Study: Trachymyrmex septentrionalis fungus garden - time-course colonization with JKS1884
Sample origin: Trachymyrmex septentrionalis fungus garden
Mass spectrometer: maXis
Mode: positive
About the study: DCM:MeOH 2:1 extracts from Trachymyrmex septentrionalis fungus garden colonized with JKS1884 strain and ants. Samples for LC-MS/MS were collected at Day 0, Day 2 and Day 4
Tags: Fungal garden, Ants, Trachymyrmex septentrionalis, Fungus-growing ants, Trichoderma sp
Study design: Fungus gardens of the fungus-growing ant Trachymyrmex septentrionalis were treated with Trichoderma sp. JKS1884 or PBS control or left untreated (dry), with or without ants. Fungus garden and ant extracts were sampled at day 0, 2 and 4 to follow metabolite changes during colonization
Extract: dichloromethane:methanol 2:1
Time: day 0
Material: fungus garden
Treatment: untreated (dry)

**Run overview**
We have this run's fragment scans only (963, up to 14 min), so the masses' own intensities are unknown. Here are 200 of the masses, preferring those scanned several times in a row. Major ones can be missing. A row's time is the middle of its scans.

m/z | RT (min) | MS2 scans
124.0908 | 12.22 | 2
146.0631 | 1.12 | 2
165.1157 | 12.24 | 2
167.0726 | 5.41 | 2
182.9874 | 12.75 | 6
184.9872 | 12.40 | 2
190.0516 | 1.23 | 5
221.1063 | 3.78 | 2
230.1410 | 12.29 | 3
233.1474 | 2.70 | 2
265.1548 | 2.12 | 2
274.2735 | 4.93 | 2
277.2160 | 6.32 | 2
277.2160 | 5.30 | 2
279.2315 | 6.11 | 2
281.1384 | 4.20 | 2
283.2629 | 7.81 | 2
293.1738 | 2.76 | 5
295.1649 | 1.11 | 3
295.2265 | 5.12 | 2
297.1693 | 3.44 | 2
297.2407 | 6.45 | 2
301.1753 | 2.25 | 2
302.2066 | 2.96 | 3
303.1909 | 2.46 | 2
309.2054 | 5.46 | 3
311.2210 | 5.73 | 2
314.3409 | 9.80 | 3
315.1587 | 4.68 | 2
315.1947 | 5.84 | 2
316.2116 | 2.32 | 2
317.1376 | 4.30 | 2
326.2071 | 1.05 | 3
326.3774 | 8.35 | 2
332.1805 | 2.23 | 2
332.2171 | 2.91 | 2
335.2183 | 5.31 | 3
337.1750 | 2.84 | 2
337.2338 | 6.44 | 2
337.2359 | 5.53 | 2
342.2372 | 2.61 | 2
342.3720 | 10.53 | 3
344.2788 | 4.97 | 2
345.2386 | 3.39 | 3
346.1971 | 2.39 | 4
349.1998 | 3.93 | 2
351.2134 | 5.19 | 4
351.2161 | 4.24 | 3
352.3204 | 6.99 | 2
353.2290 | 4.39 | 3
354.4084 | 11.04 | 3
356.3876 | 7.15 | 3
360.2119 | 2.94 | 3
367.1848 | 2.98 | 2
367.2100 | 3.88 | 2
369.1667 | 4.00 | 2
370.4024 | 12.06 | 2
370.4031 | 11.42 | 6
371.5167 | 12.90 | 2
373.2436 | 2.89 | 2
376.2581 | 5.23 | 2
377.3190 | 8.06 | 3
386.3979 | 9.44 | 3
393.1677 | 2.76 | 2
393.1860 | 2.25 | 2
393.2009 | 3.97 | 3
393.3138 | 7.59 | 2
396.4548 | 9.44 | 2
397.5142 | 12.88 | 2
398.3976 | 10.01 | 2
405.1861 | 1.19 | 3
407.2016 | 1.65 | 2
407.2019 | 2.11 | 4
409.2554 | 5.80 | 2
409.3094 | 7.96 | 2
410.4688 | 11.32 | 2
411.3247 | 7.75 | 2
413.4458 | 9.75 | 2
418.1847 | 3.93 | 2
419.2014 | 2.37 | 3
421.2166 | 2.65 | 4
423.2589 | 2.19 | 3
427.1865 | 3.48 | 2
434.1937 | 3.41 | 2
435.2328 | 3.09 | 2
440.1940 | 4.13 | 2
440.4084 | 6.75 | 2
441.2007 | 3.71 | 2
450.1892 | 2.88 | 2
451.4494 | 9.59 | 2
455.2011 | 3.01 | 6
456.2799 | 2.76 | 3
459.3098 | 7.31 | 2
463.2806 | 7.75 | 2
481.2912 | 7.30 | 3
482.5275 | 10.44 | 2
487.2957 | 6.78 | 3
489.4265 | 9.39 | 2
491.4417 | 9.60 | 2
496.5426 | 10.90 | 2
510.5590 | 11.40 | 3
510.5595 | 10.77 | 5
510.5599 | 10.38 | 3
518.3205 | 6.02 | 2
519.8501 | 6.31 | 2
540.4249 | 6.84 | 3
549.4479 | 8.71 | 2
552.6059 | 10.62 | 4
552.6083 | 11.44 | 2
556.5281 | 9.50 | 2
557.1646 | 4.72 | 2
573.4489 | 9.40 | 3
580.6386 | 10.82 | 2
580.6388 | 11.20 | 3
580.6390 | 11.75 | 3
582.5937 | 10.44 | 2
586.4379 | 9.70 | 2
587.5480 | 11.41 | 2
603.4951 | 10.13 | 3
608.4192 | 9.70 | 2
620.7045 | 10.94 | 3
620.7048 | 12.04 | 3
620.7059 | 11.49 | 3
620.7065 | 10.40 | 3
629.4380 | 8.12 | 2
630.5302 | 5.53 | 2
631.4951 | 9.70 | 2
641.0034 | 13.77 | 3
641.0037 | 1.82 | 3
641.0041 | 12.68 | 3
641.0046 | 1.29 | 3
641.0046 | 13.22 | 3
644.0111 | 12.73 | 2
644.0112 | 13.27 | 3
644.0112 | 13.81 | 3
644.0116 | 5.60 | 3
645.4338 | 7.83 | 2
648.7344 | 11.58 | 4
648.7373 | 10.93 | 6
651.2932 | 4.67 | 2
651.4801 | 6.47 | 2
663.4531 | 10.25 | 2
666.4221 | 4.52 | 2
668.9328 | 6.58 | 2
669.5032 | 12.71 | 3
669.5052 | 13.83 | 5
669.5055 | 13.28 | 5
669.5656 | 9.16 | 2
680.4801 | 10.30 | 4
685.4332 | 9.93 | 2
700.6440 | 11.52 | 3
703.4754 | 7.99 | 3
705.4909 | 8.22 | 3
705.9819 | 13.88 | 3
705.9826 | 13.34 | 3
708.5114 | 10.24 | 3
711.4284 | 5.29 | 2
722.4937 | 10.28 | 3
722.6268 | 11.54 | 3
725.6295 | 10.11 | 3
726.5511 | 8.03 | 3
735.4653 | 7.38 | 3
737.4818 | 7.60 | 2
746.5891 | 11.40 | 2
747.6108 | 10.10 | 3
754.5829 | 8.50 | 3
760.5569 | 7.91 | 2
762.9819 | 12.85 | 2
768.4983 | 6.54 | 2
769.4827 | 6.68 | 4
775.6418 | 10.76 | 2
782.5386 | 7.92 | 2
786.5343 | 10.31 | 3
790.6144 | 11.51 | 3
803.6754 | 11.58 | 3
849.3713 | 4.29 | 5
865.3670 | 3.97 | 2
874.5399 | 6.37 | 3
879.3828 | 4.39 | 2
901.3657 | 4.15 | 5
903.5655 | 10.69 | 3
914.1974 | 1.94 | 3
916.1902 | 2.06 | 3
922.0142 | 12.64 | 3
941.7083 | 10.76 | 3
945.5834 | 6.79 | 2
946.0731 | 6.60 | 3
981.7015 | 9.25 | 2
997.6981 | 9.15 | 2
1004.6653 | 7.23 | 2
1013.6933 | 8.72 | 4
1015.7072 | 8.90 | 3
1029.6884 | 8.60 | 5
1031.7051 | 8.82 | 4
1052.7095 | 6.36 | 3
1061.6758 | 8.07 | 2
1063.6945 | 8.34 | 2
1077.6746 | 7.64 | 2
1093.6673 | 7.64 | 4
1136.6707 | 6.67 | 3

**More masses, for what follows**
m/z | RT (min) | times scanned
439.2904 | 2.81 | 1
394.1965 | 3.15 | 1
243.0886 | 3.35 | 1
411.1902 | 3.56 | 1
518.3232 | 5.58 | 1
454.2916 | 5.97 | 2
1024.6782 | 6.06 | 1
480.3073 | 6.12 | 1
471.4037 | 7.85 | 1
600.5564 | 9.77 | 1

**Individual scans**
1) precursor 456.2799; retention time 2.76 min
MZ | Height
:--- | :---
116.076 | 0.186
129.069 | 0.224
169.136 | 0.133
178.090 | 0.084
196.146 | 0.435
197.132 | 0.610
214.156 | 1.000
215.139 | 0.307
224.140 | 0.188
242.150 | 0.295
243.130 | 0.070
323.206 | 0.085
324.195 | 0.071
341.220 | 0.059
Tentatively Gln-Leu-Val-Pro, CC(C)CC(NC(=O)C(N)CCC(N)=O)C(=O)NC(C(=O)N1CCCC1C(=O)O)C(C)C or a related isomer (C21H37N5O6, [M+H]+).
Possible structures for C21H37N5O6 [M+H]+ (probability):
Gln-Leu-Val-Pro, CC(C)CC(NC(=O)C(N)CCC(N)=O)C(=O)NC(C(=O)N1CCCC1C(=O)O)C(C)C: 23%
CCC(C)C(NC(=O)C(N)CCC(N)=O)C(=O)NC(C(=O)N1CCCC1C(=O)O)C(C)C (in silico): 6%
something else: 71%

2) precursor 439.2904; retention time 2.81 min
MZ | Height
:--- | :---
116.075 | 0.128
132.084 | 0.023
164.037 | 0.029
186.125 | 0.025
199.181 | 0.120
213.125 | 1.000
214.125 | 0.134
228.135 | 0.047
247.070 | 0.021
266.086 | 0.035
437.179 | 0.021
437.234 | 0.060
Tentatively CCC(C)C(N)C(=O)NC(CC(C)C)C(=O)N1CCCC1C(=O)N1CCCC1C(=O)O or a related isomer (C22H38N4O5, [M+H]+). Likely class: Polypeptides.
Possible structures for C22H38N4O5 [M+H]+ (probability):
CCC(C)C(N)C(=O)NC(CC(C)C)C(=O)N1CCCC1C(=O)N1CCCC1C(=O)O: 15%
CCC(C)C(NC(=O)C(N)CC(C)C)C(=O)N1CCCC1C(=O)N1CCCC1C(=O)O (in silico): 6%
CC(C)CC(N)C(=O)NC(CC(C)C)C(=O)N1CCCC1C(=O)N1CCCC1C(=O)O (in silico): 5%
CCC(C)C(N)C(=O)NC(C(=O)N1CCCC1C(=O)N1CCCC1C(=O)O)C(C)CC (in silico): 4%
something else: 70%

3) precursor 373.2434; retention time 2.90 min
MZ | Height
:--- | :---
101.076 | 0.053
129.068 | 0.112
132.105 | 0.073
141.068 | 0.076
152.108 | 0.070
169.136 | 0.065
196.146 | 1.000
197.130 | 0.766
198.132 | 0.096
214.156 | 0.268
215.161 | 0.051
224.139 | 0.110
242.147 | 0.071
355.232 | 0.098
Tentatively Gln-Ile-Leu, CCC(C)C(NC(=O)C(N)CCC(N)=O)C(=O)NC(CC(C)C)C(=O)O or a related isomer (C17H32N4O5, [M+H]+).

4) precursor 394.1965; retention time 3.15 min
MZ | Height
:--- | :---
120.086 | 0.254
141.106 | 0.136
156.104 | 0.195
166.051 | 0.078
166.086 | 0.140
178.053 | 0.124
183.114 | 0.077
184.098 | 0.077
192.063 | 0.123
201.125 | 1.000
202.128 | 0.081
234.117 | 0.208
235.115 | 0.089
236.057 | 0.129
Tentatively Asp-Leu-Phe, CC(C)CC(NC(=O)C(N)CC(=O)O)C(=O)NC(Cc1ccccc1)C(=O)O or a related isomer (C19H27N3O6, [M+H]+).
Possible structures for C19H27N3O6 [M+H]+ (probability):
Asp-Leu-Phe, CC(C)CC(NC(=O)C(N)CC(=O)O)C(=O)NC(Cc1ccccc1)C(=O)O: 8%
Asp-Ile-Phe, CCC(C)C(NC(=O)C(N)CC(=O)O)C(=O)NC(Cc1ccccc1)C(=O)O: 6%
something else: 86%

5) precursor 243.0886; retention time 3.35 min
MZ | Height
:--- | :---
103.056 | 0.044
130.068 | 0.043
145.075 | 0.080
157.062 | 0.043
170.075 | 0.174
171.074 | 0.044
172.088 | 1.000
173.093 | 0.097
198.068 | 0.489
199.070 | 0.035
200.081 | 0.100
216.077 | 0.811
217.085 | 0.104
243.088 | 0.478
C12H10N4O2, seen as [M+H]+. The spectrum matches lumichrome, Cc1cc2nc3nc(O)nc(O)c3nc2cc1C (MSI level 2).

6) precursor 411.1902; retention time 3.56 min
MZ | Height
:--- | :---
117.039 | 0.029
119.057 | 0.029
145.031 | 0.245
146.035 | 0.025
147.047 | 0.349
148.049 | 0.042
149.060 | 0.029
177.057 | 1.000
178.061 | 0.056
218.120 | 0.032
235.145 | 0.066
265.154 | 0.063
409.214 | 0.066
[M+H]+ of C23H26N2O5, probably COc1cc(C=CC(=O)NCCCCNC(=O)C=Cc2ccc(O)cc2)ccc1O. Likely class: Cinnamic acids and derivatives.
Possible structures for C23H26N2O5 [M+H]+ (probability):
COc1cc(C=CC(=O)NCCCCNC(=O)C=Cc2ccc(O)cc2)ccc1O: 71%
Coumaroyl feruloylputrescine, COc1cc(C=CC(=O)N(CCCCN)C(=O)C=Cc2ccc(O)cc2)ccc1O: 4%
something else: 25%

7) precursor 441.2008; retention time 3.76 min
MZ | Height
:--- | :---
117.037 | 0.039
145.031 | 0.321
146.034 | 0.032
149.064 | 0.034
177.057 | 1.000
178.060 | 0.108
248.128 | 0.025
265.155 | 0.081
[M+H]+, C24H28N2O6, COc1cc(C=CC(=O)NCCCCNC(=O)C=Cc2ccc(O)c(OC)c2)ccc1O, Diferuloyl putrescine [level 2]

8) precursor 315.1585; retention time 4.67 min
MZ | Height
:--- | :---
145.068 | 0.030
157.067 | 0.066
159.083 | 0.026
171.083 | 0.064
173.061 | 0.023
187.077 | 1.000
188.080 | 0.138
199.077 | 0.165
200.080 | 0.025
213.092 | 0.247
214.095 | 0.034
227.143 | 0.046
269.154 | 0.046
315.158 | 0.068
[M+H]+ of C19H22O4; best candidate, uncertain: CC(=O)c1ccc2c(c1)C(=O)CC1C(C)(C(=O)O)CCCC21C. Likely class: Prenol lipids.
Possible structures for C19H22O4 [M+H]+ (probability):
CC(=O)c1ccc2c(c1)C(=O)CC1C(C)(C(=O)O)CCCC21C: 60%
something else: 40%

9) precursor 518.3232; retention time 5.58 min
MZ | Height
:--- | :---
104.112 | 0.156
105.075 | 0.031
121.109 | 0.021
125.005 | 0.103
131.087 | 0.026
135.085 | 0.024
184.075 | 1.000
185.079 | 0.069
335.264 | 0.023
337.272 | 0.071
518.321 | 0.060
Tentatively the lipid LPC 18:3 (C26H48NO7P, [M+H]+). This scan alone may not settle the call.

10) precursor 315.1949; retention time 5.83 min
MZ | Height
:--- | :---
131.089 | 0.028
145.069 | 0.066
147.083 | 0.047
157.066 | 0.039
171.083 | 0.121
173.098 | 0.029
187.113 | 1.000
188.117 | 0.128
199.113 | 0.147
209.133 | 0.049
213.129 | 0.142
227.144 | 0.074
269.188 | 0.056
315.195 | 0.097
Putatively 1,4a-dimethyl-9-oxo-7-propan-2-yl-3,4,10,10a-tetrahydro-2H-phenanthrene-1-carboxylic acid (C20H26O3, [M+H]+): CC(C)c1ccc2c(c1)C(=O)CC1C(C)(C(=O)O)CCCC21C. Belongs to Lipids and lipid-like molecules > Prenol lipids.

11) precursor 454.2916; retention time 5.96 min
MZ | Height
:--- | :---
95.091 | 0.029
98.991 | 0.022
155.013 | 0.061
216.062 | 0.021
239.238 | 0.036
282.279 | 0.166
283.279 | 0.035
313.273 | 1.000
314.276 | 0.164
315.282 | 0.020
LPE 16:0, C21H44NO7P, [M+H]+; lysophosphatidylethanolamine by its class-specific fragments.

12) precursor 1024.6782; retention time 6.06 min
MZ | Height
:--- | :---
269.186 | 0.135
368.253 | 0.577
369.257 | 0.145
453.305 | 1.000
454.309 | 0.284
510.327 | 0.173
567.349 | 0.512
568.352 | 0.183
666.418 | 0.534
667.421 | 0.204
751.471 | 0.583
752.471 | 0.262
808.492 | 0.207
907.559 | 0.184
[M+H]+ of C49H89N11O12; probably Hypocrin NPDG D, CCCCCCCC(=O)NC(C)(C)C(=O)NCC(=O)NC(C(=O)NC(C)(C)C(=O)NCC(=O)NCC(=O)NC(C(=O)NC(C)(C)C(=O)NCC(=O)NC(C(=O)NC(CO)CC(C)C)C(C)C)C(C)C)C(C)C or a near isomer.

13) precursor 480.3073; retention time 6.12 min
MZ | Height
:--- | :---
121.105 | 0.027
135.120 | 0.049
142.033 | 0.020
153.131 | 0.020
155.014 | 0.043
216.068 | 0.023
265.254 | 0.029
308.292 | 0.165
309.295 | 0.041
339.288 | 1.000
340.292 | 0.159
Level 3: LPE 18:1 | C23H46NO7P | [M+H]+. Double-bond position and branching are not determined.

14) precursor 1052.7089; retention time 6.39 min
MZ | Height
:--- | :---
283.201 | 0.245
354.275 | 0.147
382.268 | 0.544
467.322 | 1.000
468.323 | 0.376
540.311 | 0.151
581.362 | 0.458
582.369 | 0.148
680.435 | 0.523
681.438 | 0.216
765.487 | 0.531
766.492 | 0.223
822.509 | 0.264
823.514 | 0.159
Tentatively CCCCCCCC(=O)NC(C)(CC)C(=O)NCC(=O)NC(C(=O)NC(C)(C)C(=O)NCC(=O)NCC(=O)NC(C(=O)NC(C)(C)C(=O)NCC(=O)NC(C(=O)NC(CO)CC(C)C)C(C)CC)C(C)C)C(C)C or a related isomer (C51H93N11O12, [M+H]+). Likely class: Polypeptides.
Possible structures for C51H93N11O12 [M+H]+ (probability):
CCCCCCCC(=O)NC(C)(CC)C(=O)NCC(=O)NC(C(=O)NC(C)(C)C(=O)NCC(=O)NCC(=O)NC(C(=O)NC(C)(C)C(=O)NCC(=O)NC(C(=O)NC(CO)CC(C)C)C(C)CC)C(C)C)C(C)C: 31%
Hypocrin NPDG G, CCCCCCCC(=O)NC(C)(C)C(=O)NCC(=O)NC(CC(C)C)C(=O)NC(C)(C)C(=O)NCC(=O)NCC(=O)NC(C(=O)NC(C)(C)C(=O)NCC(=O)NC(C(=O)NC(CO)CC(C)C)C(C)CC)C(C)C: 4%
something else: 65%

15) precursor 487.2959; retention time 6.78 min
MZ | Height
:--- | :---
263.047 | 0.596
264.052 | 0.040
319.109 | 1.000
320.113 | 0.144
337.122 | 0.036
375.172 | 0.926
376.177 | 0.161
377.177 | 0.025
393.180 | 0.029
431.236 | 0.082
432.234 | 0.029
[M+H]+ of C29H43O4P; best candidate, uncertain: CC(C)(C)c1cc2c(c(C(C)(C)C)c1)OP(=O)(O)Oc1c(cc(C(C)(C)C)cc1C(C)(C)C)C2. Likely class: Organic phosphoric acids and derivatives.
Possible structures for C29H43O4P [M+H]+ (probability):
CC(C)(C)c1cc2c(c(C(C)(C)C)c1)OP(=O)(O)Oc1c(cc(C(C)(C)C)cc1C(C)(C)C)C2: 58%
something else: 42%

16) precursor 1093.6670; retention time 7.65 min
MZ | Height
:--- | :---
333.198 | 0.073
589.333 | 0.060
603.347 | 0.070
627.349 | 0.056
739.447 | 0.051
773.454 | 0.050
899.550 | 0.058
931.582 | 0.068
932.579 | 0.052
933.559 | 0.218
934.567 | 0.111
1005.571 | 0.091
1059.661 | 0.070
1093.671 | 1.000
Tentatively the lipid PI 52:10 (C61H99O13P, [M+Na]+). Another ion of the same compound would help confirm this.

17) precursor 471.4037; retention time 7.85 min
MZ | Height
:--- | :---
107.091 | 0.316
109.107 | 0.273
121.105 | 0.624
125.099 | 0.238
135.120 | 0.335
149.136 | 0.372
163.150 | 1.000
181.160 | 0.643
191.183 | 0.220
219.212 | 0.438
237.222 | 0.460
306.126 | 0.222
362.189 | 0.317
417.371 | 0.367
Tentatively 14-(14-hydroxytetradecanoyloxy)tetradecanoic acid, O=C(O)CCCCCCCCCCCCCOC(=O)CCCCCCCCCCCCCO or a related isomer (C28H54O5, [M+H]+). Some main peaks are unassigned, so the spectrum may be mixed.

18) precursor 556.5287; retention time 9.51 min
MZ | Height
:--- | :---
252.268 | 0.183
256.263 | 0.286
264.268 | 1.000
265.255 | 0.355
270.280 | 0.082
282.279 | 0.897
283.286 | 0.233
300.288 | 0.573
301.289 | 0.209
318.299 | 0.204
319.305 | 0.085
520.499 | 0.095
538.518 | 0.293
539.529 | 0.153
Likely the lipid Cer 34:0;O3 (C34H69NO4, [M+H]+).

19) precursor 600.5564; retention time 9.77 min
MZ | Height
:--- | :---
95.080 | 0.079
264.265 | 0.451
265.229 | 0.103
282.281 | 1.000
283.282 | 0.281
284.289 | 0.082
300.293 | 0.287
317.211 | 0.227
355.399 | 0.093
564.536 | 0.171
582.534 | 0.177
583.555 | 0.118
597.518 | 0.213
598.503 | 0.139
Tentatively the lipid Cer 36:0;O4 (C36H73NO5, [M+H]+).

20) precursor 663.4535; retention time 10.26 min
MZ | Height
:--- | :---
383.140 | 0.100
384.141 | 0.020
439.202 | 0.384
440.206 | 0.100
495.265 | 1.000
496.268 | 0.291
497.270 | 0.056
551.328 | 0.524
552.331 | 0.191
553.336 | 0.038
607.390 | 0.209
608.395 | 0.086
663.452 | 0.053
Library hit: Tris(2,4-di-tert-butylphenyl)phosphate; C42H63O4P; [M+H]+; CC(C)(C)c1ccc(OP(=O)(Oc2ccc(C(C)(C)C)cc2C(C)(C)C)Oc2ccc(C(C)(C)C)cc2C(C)(C)C)c(C(C)(C)C)c1.

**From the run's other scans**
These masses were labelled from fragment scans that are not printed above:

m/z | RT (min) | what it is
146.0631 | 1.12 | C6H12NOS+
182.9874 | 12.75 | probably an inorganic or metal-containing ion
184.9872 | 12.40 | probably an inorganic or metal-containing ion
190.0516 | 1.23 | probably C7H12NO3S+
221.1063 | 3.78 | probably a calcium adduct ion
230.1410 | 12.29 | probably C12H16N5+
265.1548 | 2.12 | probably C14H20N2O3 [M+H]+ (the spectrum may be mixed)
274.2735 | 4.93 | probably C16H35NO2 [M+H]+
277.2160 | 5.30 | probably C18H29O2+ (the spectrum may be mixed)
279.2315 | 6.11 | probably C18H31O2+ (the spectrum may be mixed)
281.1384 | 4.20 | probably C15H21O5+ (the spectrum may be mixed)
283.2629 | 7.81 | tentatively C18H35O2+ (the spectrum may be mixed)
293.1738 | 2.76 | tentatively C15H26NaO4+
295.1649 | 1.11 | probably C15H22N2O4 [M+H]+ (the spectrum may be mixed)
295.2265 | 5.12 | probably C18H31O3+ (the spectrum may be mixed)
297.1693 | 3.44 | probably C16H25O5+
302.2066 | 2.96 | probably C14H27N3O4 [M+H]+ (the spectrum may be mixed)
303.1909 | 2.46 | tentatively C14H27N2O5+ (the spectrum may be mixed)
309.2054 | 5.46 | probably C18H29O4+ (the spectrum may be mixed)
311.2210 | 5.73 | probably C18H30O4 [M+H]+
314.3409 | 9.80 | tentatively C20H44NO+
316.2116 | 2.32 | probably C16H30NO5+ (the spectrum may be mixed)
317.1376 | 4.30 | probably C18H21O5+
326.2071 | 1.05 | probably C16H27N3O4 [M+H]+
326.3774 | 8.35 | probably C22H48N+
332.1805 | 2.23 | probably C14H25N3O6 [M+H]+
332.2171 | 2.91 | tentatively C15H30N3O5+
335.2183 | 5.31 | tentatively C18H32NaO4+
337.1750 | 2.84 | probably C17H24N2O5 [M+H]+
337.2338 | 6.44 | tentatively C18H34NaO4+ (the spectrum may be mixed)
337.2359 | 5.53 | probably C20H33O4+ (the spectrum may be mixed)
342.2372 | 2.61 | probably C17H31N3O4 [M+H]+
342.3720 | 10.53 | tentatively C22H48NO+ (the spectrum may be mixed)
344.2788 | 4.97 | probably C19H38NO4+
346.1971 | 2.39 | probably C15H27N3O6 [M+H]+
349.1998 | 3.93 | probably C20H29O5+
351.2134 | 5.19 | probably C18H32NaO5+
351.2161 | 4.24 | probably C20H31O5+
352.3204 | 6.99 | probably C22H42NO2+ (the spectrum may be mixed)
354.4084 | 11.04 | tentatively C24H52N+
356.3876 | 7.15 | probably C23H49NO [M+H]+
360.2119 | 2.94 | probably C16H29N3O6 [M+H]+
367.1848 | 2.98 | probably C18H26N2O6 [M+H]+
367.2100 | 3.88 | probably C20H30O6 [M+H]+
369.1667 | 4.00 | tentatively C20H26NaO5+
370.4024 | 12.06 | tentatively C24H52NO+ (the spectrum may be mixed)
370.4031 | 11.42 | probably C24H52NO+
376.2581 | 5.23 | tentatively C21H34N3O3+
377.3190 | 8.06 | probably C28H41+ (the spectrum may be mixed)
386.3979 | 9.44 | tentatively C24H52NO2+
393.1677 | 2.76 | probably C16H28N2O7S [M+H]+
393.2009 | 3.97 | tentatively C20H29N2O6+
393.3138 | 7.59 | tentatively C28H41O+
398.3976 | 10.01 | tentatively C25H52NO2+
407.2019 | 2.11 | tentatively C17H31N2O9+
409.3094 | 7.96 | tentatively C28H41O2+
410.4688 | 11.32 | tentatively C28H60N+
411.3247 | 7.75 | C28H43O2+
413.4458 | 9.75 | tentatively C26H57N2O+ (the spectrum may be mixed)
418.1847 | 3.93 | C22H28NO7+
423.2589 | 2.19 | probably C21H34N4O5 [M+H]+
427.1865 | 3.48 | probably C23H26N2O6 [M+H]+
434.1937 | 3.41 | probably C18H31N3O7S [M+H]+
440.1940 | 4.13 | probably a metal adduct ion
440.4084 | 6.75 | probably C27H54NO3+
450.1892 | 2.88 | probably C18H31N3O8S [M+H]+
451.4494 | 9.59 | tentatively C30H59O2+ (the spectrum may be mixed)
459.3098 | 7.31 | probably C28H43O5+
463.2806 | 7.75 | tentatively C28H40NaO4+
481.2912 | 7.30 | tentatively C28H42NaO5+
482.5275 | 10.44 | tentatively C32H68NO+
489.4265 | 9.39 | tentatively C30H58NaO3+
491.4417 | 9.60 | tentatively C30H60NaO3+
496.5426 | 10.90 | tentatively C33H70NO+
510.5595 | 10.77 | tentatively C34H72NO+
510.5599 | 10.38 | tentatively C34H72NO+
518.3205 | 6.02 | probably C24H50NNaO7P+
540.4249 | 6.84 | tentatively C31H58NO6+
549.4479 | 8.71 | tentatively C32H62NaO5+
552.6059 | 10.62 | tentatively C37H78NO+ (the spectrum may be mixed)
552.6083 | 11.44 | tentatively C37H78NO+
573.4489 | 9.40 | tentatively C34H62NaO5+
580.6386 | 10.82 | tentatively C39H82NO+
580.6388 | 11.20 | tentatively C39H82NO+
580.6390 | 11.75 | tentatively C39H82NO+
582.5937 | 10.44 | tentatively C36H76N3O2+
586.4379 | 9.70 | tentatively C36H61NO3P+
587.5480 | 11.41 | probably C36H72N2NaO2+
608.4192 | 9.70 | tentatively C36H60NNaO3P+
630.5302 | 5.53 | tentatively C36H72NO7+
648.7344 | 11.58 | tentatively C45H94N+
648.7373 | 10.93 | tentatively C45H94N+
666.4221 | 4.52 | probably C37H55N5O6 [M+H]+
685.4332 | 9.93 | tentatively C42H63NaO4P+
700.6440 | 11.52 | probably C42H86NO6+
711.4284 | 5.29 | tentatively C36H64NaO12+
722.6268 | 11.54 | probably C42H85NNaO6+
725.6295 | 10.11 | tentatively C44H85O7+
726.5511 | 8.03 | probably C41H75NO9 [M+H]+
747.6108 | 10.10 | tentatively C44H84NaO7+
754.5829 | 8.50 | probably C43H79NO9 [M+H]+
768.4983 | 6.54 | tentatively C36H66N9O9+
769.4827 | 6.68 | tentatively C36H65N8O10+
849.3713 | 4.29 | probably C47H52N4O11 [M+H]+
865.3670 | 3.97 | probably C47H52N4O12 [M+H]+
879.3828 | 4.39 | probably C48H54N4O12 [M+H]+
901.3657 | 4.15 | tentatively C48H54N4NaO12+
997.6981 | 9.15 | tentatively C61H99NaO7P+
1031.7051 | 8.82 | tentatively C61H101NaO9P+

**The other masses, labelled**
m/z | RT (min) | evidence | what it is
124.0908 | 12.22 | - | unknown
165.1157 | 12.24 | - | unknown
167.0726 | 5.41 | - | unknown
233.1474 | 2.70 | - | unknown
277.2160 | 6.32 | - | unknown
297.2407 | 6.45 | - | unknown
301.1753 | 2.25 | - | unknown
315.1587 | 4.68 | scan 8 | tentatively CC(=O)c1ccc2c(c1)C(=O)CC1C(C)(C(=O)O)CCCC21C, C19H22O4 [M+H]+
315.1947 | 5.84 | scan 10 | putatively 1,4a-dimethyl-9-oxo-7-propan-2-yl-3,4,10,10a-tetrahydro-2H-phenanthrene-1-carboxylic acid, C20H26O3 [M+H]+
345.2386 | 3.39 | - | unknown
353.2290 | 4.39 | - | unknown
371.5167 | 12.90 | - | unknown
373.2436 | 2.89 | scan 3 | tentatively Gln-Ile-Leu or an isomer, C17H32N4O5 [M+H]+
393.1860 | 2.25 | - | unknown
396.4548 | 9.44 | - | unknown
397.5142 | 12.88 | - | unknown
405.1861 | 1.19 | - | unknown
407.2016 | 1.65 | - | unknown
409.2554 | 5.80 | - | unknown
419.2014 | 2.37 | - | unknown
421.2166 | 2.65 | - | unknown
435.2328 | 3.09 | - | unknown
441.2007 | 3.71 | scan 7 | putatively Diferuloyl putrescine, C24H28N2O6 [M+H]+
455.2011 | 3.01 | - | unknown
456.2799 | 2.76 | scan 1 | tentatively Gln-Leu-Val-Pro or an isomer, C21H37N5O6 [M+H]+
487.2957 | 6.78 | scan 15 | tentatively CC(C)(C)c1cc2c(c(C(C)(C)C)c1)OP(=O)(O)Oc1c(cc(C(C)(C)C)cc1C(C)(C)C)C2, C29H43O4P [M+H]+, usually a lab contaminant
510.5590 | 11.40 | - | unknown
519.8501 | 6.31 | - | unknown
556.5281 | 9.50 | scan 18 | likely Cer 34:0;O3, C34H69NO4 [M+H]+
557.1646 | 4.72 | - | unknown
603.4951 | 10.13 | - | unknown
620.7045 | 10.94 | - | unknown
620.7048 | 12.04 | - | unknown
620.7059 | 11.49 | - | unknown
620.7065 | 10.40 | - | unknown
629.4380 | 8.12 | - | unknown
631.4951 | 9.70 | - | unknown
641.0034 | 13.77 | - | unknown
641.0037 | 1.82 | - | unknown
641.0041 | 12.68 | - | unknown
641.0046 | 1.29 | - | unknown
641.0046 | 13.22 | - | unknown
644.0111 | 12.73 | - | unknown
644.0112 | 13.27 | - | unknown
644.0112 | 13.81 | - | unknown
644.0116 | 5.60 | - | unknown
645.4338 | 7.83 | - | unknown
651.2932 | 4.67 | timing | probably [2M+Na]+ of the molecule that gives 315.1587 (tentatively CC(=O)c1ccc2c(c1)C(=O)CC1C(C)(C(=O)O)CCCC21C)
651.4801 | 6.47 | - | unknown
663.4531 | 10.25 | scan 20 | putatively Tris(2,4-di-tert-butylphenyl)phosphate, C42H63O4P [M+H]+, usually a lab contaminant
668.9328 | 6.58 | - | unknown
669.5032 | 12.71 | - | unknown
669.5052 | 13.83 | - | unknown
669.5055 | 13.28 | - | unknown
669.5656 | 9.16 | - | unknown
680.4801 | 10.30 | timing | probably [M+NH4]+ of the molecule that gives 663.4531 (putatively Tris(2,4-di-tert-butylphenyl)phosphate), usually a lab contaminant
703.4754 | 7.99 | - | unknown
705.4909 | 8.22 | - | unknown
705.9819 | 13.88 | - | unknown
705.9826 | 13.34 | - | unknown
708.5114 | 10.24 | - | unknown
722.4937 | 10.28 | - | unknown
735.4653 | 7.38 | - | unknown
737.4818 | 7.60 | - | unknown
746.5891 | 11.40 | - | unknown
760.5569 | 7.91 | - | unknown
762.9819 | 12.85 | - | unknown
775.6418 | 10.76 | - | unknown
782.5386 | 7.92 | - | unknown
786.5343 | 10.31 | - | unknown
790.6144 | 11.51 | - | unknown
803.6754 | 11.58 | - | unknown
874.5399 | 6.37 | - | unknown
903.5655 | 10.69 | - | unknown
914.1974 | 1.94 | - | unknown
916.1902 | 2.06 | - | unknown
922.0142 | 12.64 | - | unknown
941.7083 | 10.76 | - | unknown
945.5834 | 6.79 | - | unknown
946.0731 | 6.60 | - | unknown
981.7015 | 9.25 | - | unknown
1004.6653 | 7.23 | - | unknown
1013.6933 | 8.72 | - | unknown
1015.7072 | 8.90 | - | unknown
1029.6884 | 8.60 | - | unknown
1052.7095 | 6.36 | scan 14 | tentatively CCCCCCCC(=O)NC(C)(CC)C(=O)NCC(=O)NC(C(=O)NC(C)(C)C(=O)NCC(=O)NCC(=O)NC(C(=O)NC(C)(C)C(=O)NCC(=O)NC(C(=O)NC(CO)CC(C)C)C(C)CC)C(C)C)C(C)C or an isomer, C51H93N11O12 [M+H]+
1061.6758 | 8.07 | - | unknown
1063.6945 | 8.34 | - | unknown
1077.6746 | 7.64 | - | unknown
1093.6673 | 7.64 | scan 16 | tentatively PI 52:10, C61H99O13P [M+Na]+
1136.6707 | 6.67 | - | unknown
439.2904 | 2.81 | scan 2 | tentatively CCC(C)C(N)C(=O)NC(CC(C)C)C(=O)N1CCCC1C(=O)N1CCCC1C(=O)O or an isomer, C22H38N4O5 [M+H]+
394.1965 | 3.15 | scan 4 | tentatively Asp-Leu-Phe or an isomer, C19H27N3O6 [M+H]+
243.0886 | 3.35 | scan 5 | putatively lumichrome, C12H10N4O2 [M+H]+
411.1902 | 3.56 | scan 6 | likely COc1cc(C=CC(=O)NCCCCNC(=O)C=Cc2ccc(O)cc2)ccc1O, C23H26N2O5 [M+H]+
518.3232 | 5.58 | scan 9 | tentatively LPC 18:3, C26H48NO7P [M+H]+
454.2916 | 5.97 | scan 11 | LPE 16:0, C21H44NO7P [M+H]+
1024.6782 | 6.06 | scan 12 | likely Hypocrin NPDG D or an isomer, C49H89N11O12 [M+H]+
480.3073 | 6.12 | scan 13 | LPE 18:1, C23H46NO7P [M+H]+
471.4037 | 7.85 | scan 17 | tentatively 14-(14-hydroxytetradecanoyloxy)tetradecanoic acid or an isomer, C28H54O5 [M+H]+ (the spectrum may be mixed)
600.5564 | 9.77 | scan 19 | tentatively Cer 36:0;O4, C36H73NO5 [M+H]+

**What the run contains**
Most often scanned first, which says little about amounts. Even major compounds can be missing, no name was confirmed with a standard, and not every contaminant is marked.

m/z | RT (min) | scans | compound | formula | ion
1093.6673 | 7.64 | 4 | tentatively PI 52:10 | C61H99O13P | [M+Na]+
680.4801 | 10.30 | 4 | putatively Tris(2,4-di-tert-butylphenyl)phosphate, usually a lab contaminant | C42H63O4P | probably [M+NH4]+
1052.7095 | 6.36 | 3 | tentatively CCCCCCCC(=O)NC(C)(CC)C(=O)NCC(=O)NC(C(=O)NC(C)(C)C(=O)NCC(=O)NCC(=O)NC(C(=O)NC(C)(C)C(=O)NCC(=O)NC(C(=O)NC(CO)CC(C)C)C(C)CC)C(C)C)C(C)C or an isomer | C51H93N11O12 | [M+H]+
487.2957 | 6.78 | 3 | tentatively CC(C)(C)c1cc2c(c(C(C)(C)C)c1)OP(=O)(O)Oc1c(cc(C(C)(C)C)cc1C(C)(C)C)C2, usually a lab contaminant | C29H43O4P | [M+H]+
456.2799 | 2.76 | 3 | tentatively Gln-Leu-Val-Pro or an isomer | C21H37N5O6 | [M+H]+
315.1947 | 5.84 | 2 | putatively 1,4a-dimethyl-9-oxo-7-propan-2-yl-3,4,10,10a-tetrahydro-2H-phenanthrene-1-carboxylic acid | C20H26O3 | [M+H]+
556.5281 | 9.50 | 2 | likely Cer 34:0;O3 | C34H69NO4 | [M+H]+
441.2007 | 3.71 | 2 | putatively Diferuloyl putrescine | C24H28N2O6 | [M+H]+
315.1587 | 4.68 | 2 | tentatively CC(=O)c1ccc2c(c1)C(=O)CC1C(C)(C(=O)O)CCCC21C | C19H22O4 | [M+H]+
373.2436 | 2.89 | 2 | tentatively Gln-Ile-Leu or an isomer | C17H32N4O5 | [M+H]+
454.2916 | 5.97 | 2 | LPE 16:0 | C21H44NO7P | [M+H]+
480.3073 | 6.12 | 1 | LPE 18:1 | C23H46NO7P | [M+H]+
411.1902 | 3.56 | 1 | likely COc1cc(C=CC(=O)NCCCCNC(=O)C=Cc2ccc(O)cc2)ccc1O | C23H26N2O5 | [M+H]+
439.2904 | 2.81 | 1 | tentatively CCC(C)C(N)C(=O)NC(CC(C)C)C(=O)N1CCCC1C(=O)N1CCCC1C(=O)O or an isomer | C22H38N4O5 | [M+H]+
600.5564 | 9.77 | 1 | tentatively Cer 36:0;O4 | C36H73NO5 | [M+H]+
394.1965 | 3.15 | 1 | tentatively Asp-Leu-Phe or an isomer | C19H27N3O6 | [M+H]+
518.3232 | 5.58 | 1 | tentatively LPC 18:3 | C26H48NO7P | [M+H]+
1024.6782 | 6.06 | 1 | likely Hypocrin NPDG D or an isomer | C49H89N11O12 | [M+H]+
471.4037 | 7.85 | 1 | tentatively 14-(14-hydroxytetradecanoyloxy)tetradecanoic acid or an isomer (the spectrum may be mixed) | C28H54O5 | [M+H]+
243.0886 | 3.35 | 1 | putatively lumichrome | C12H10N4O2 | [M+H]+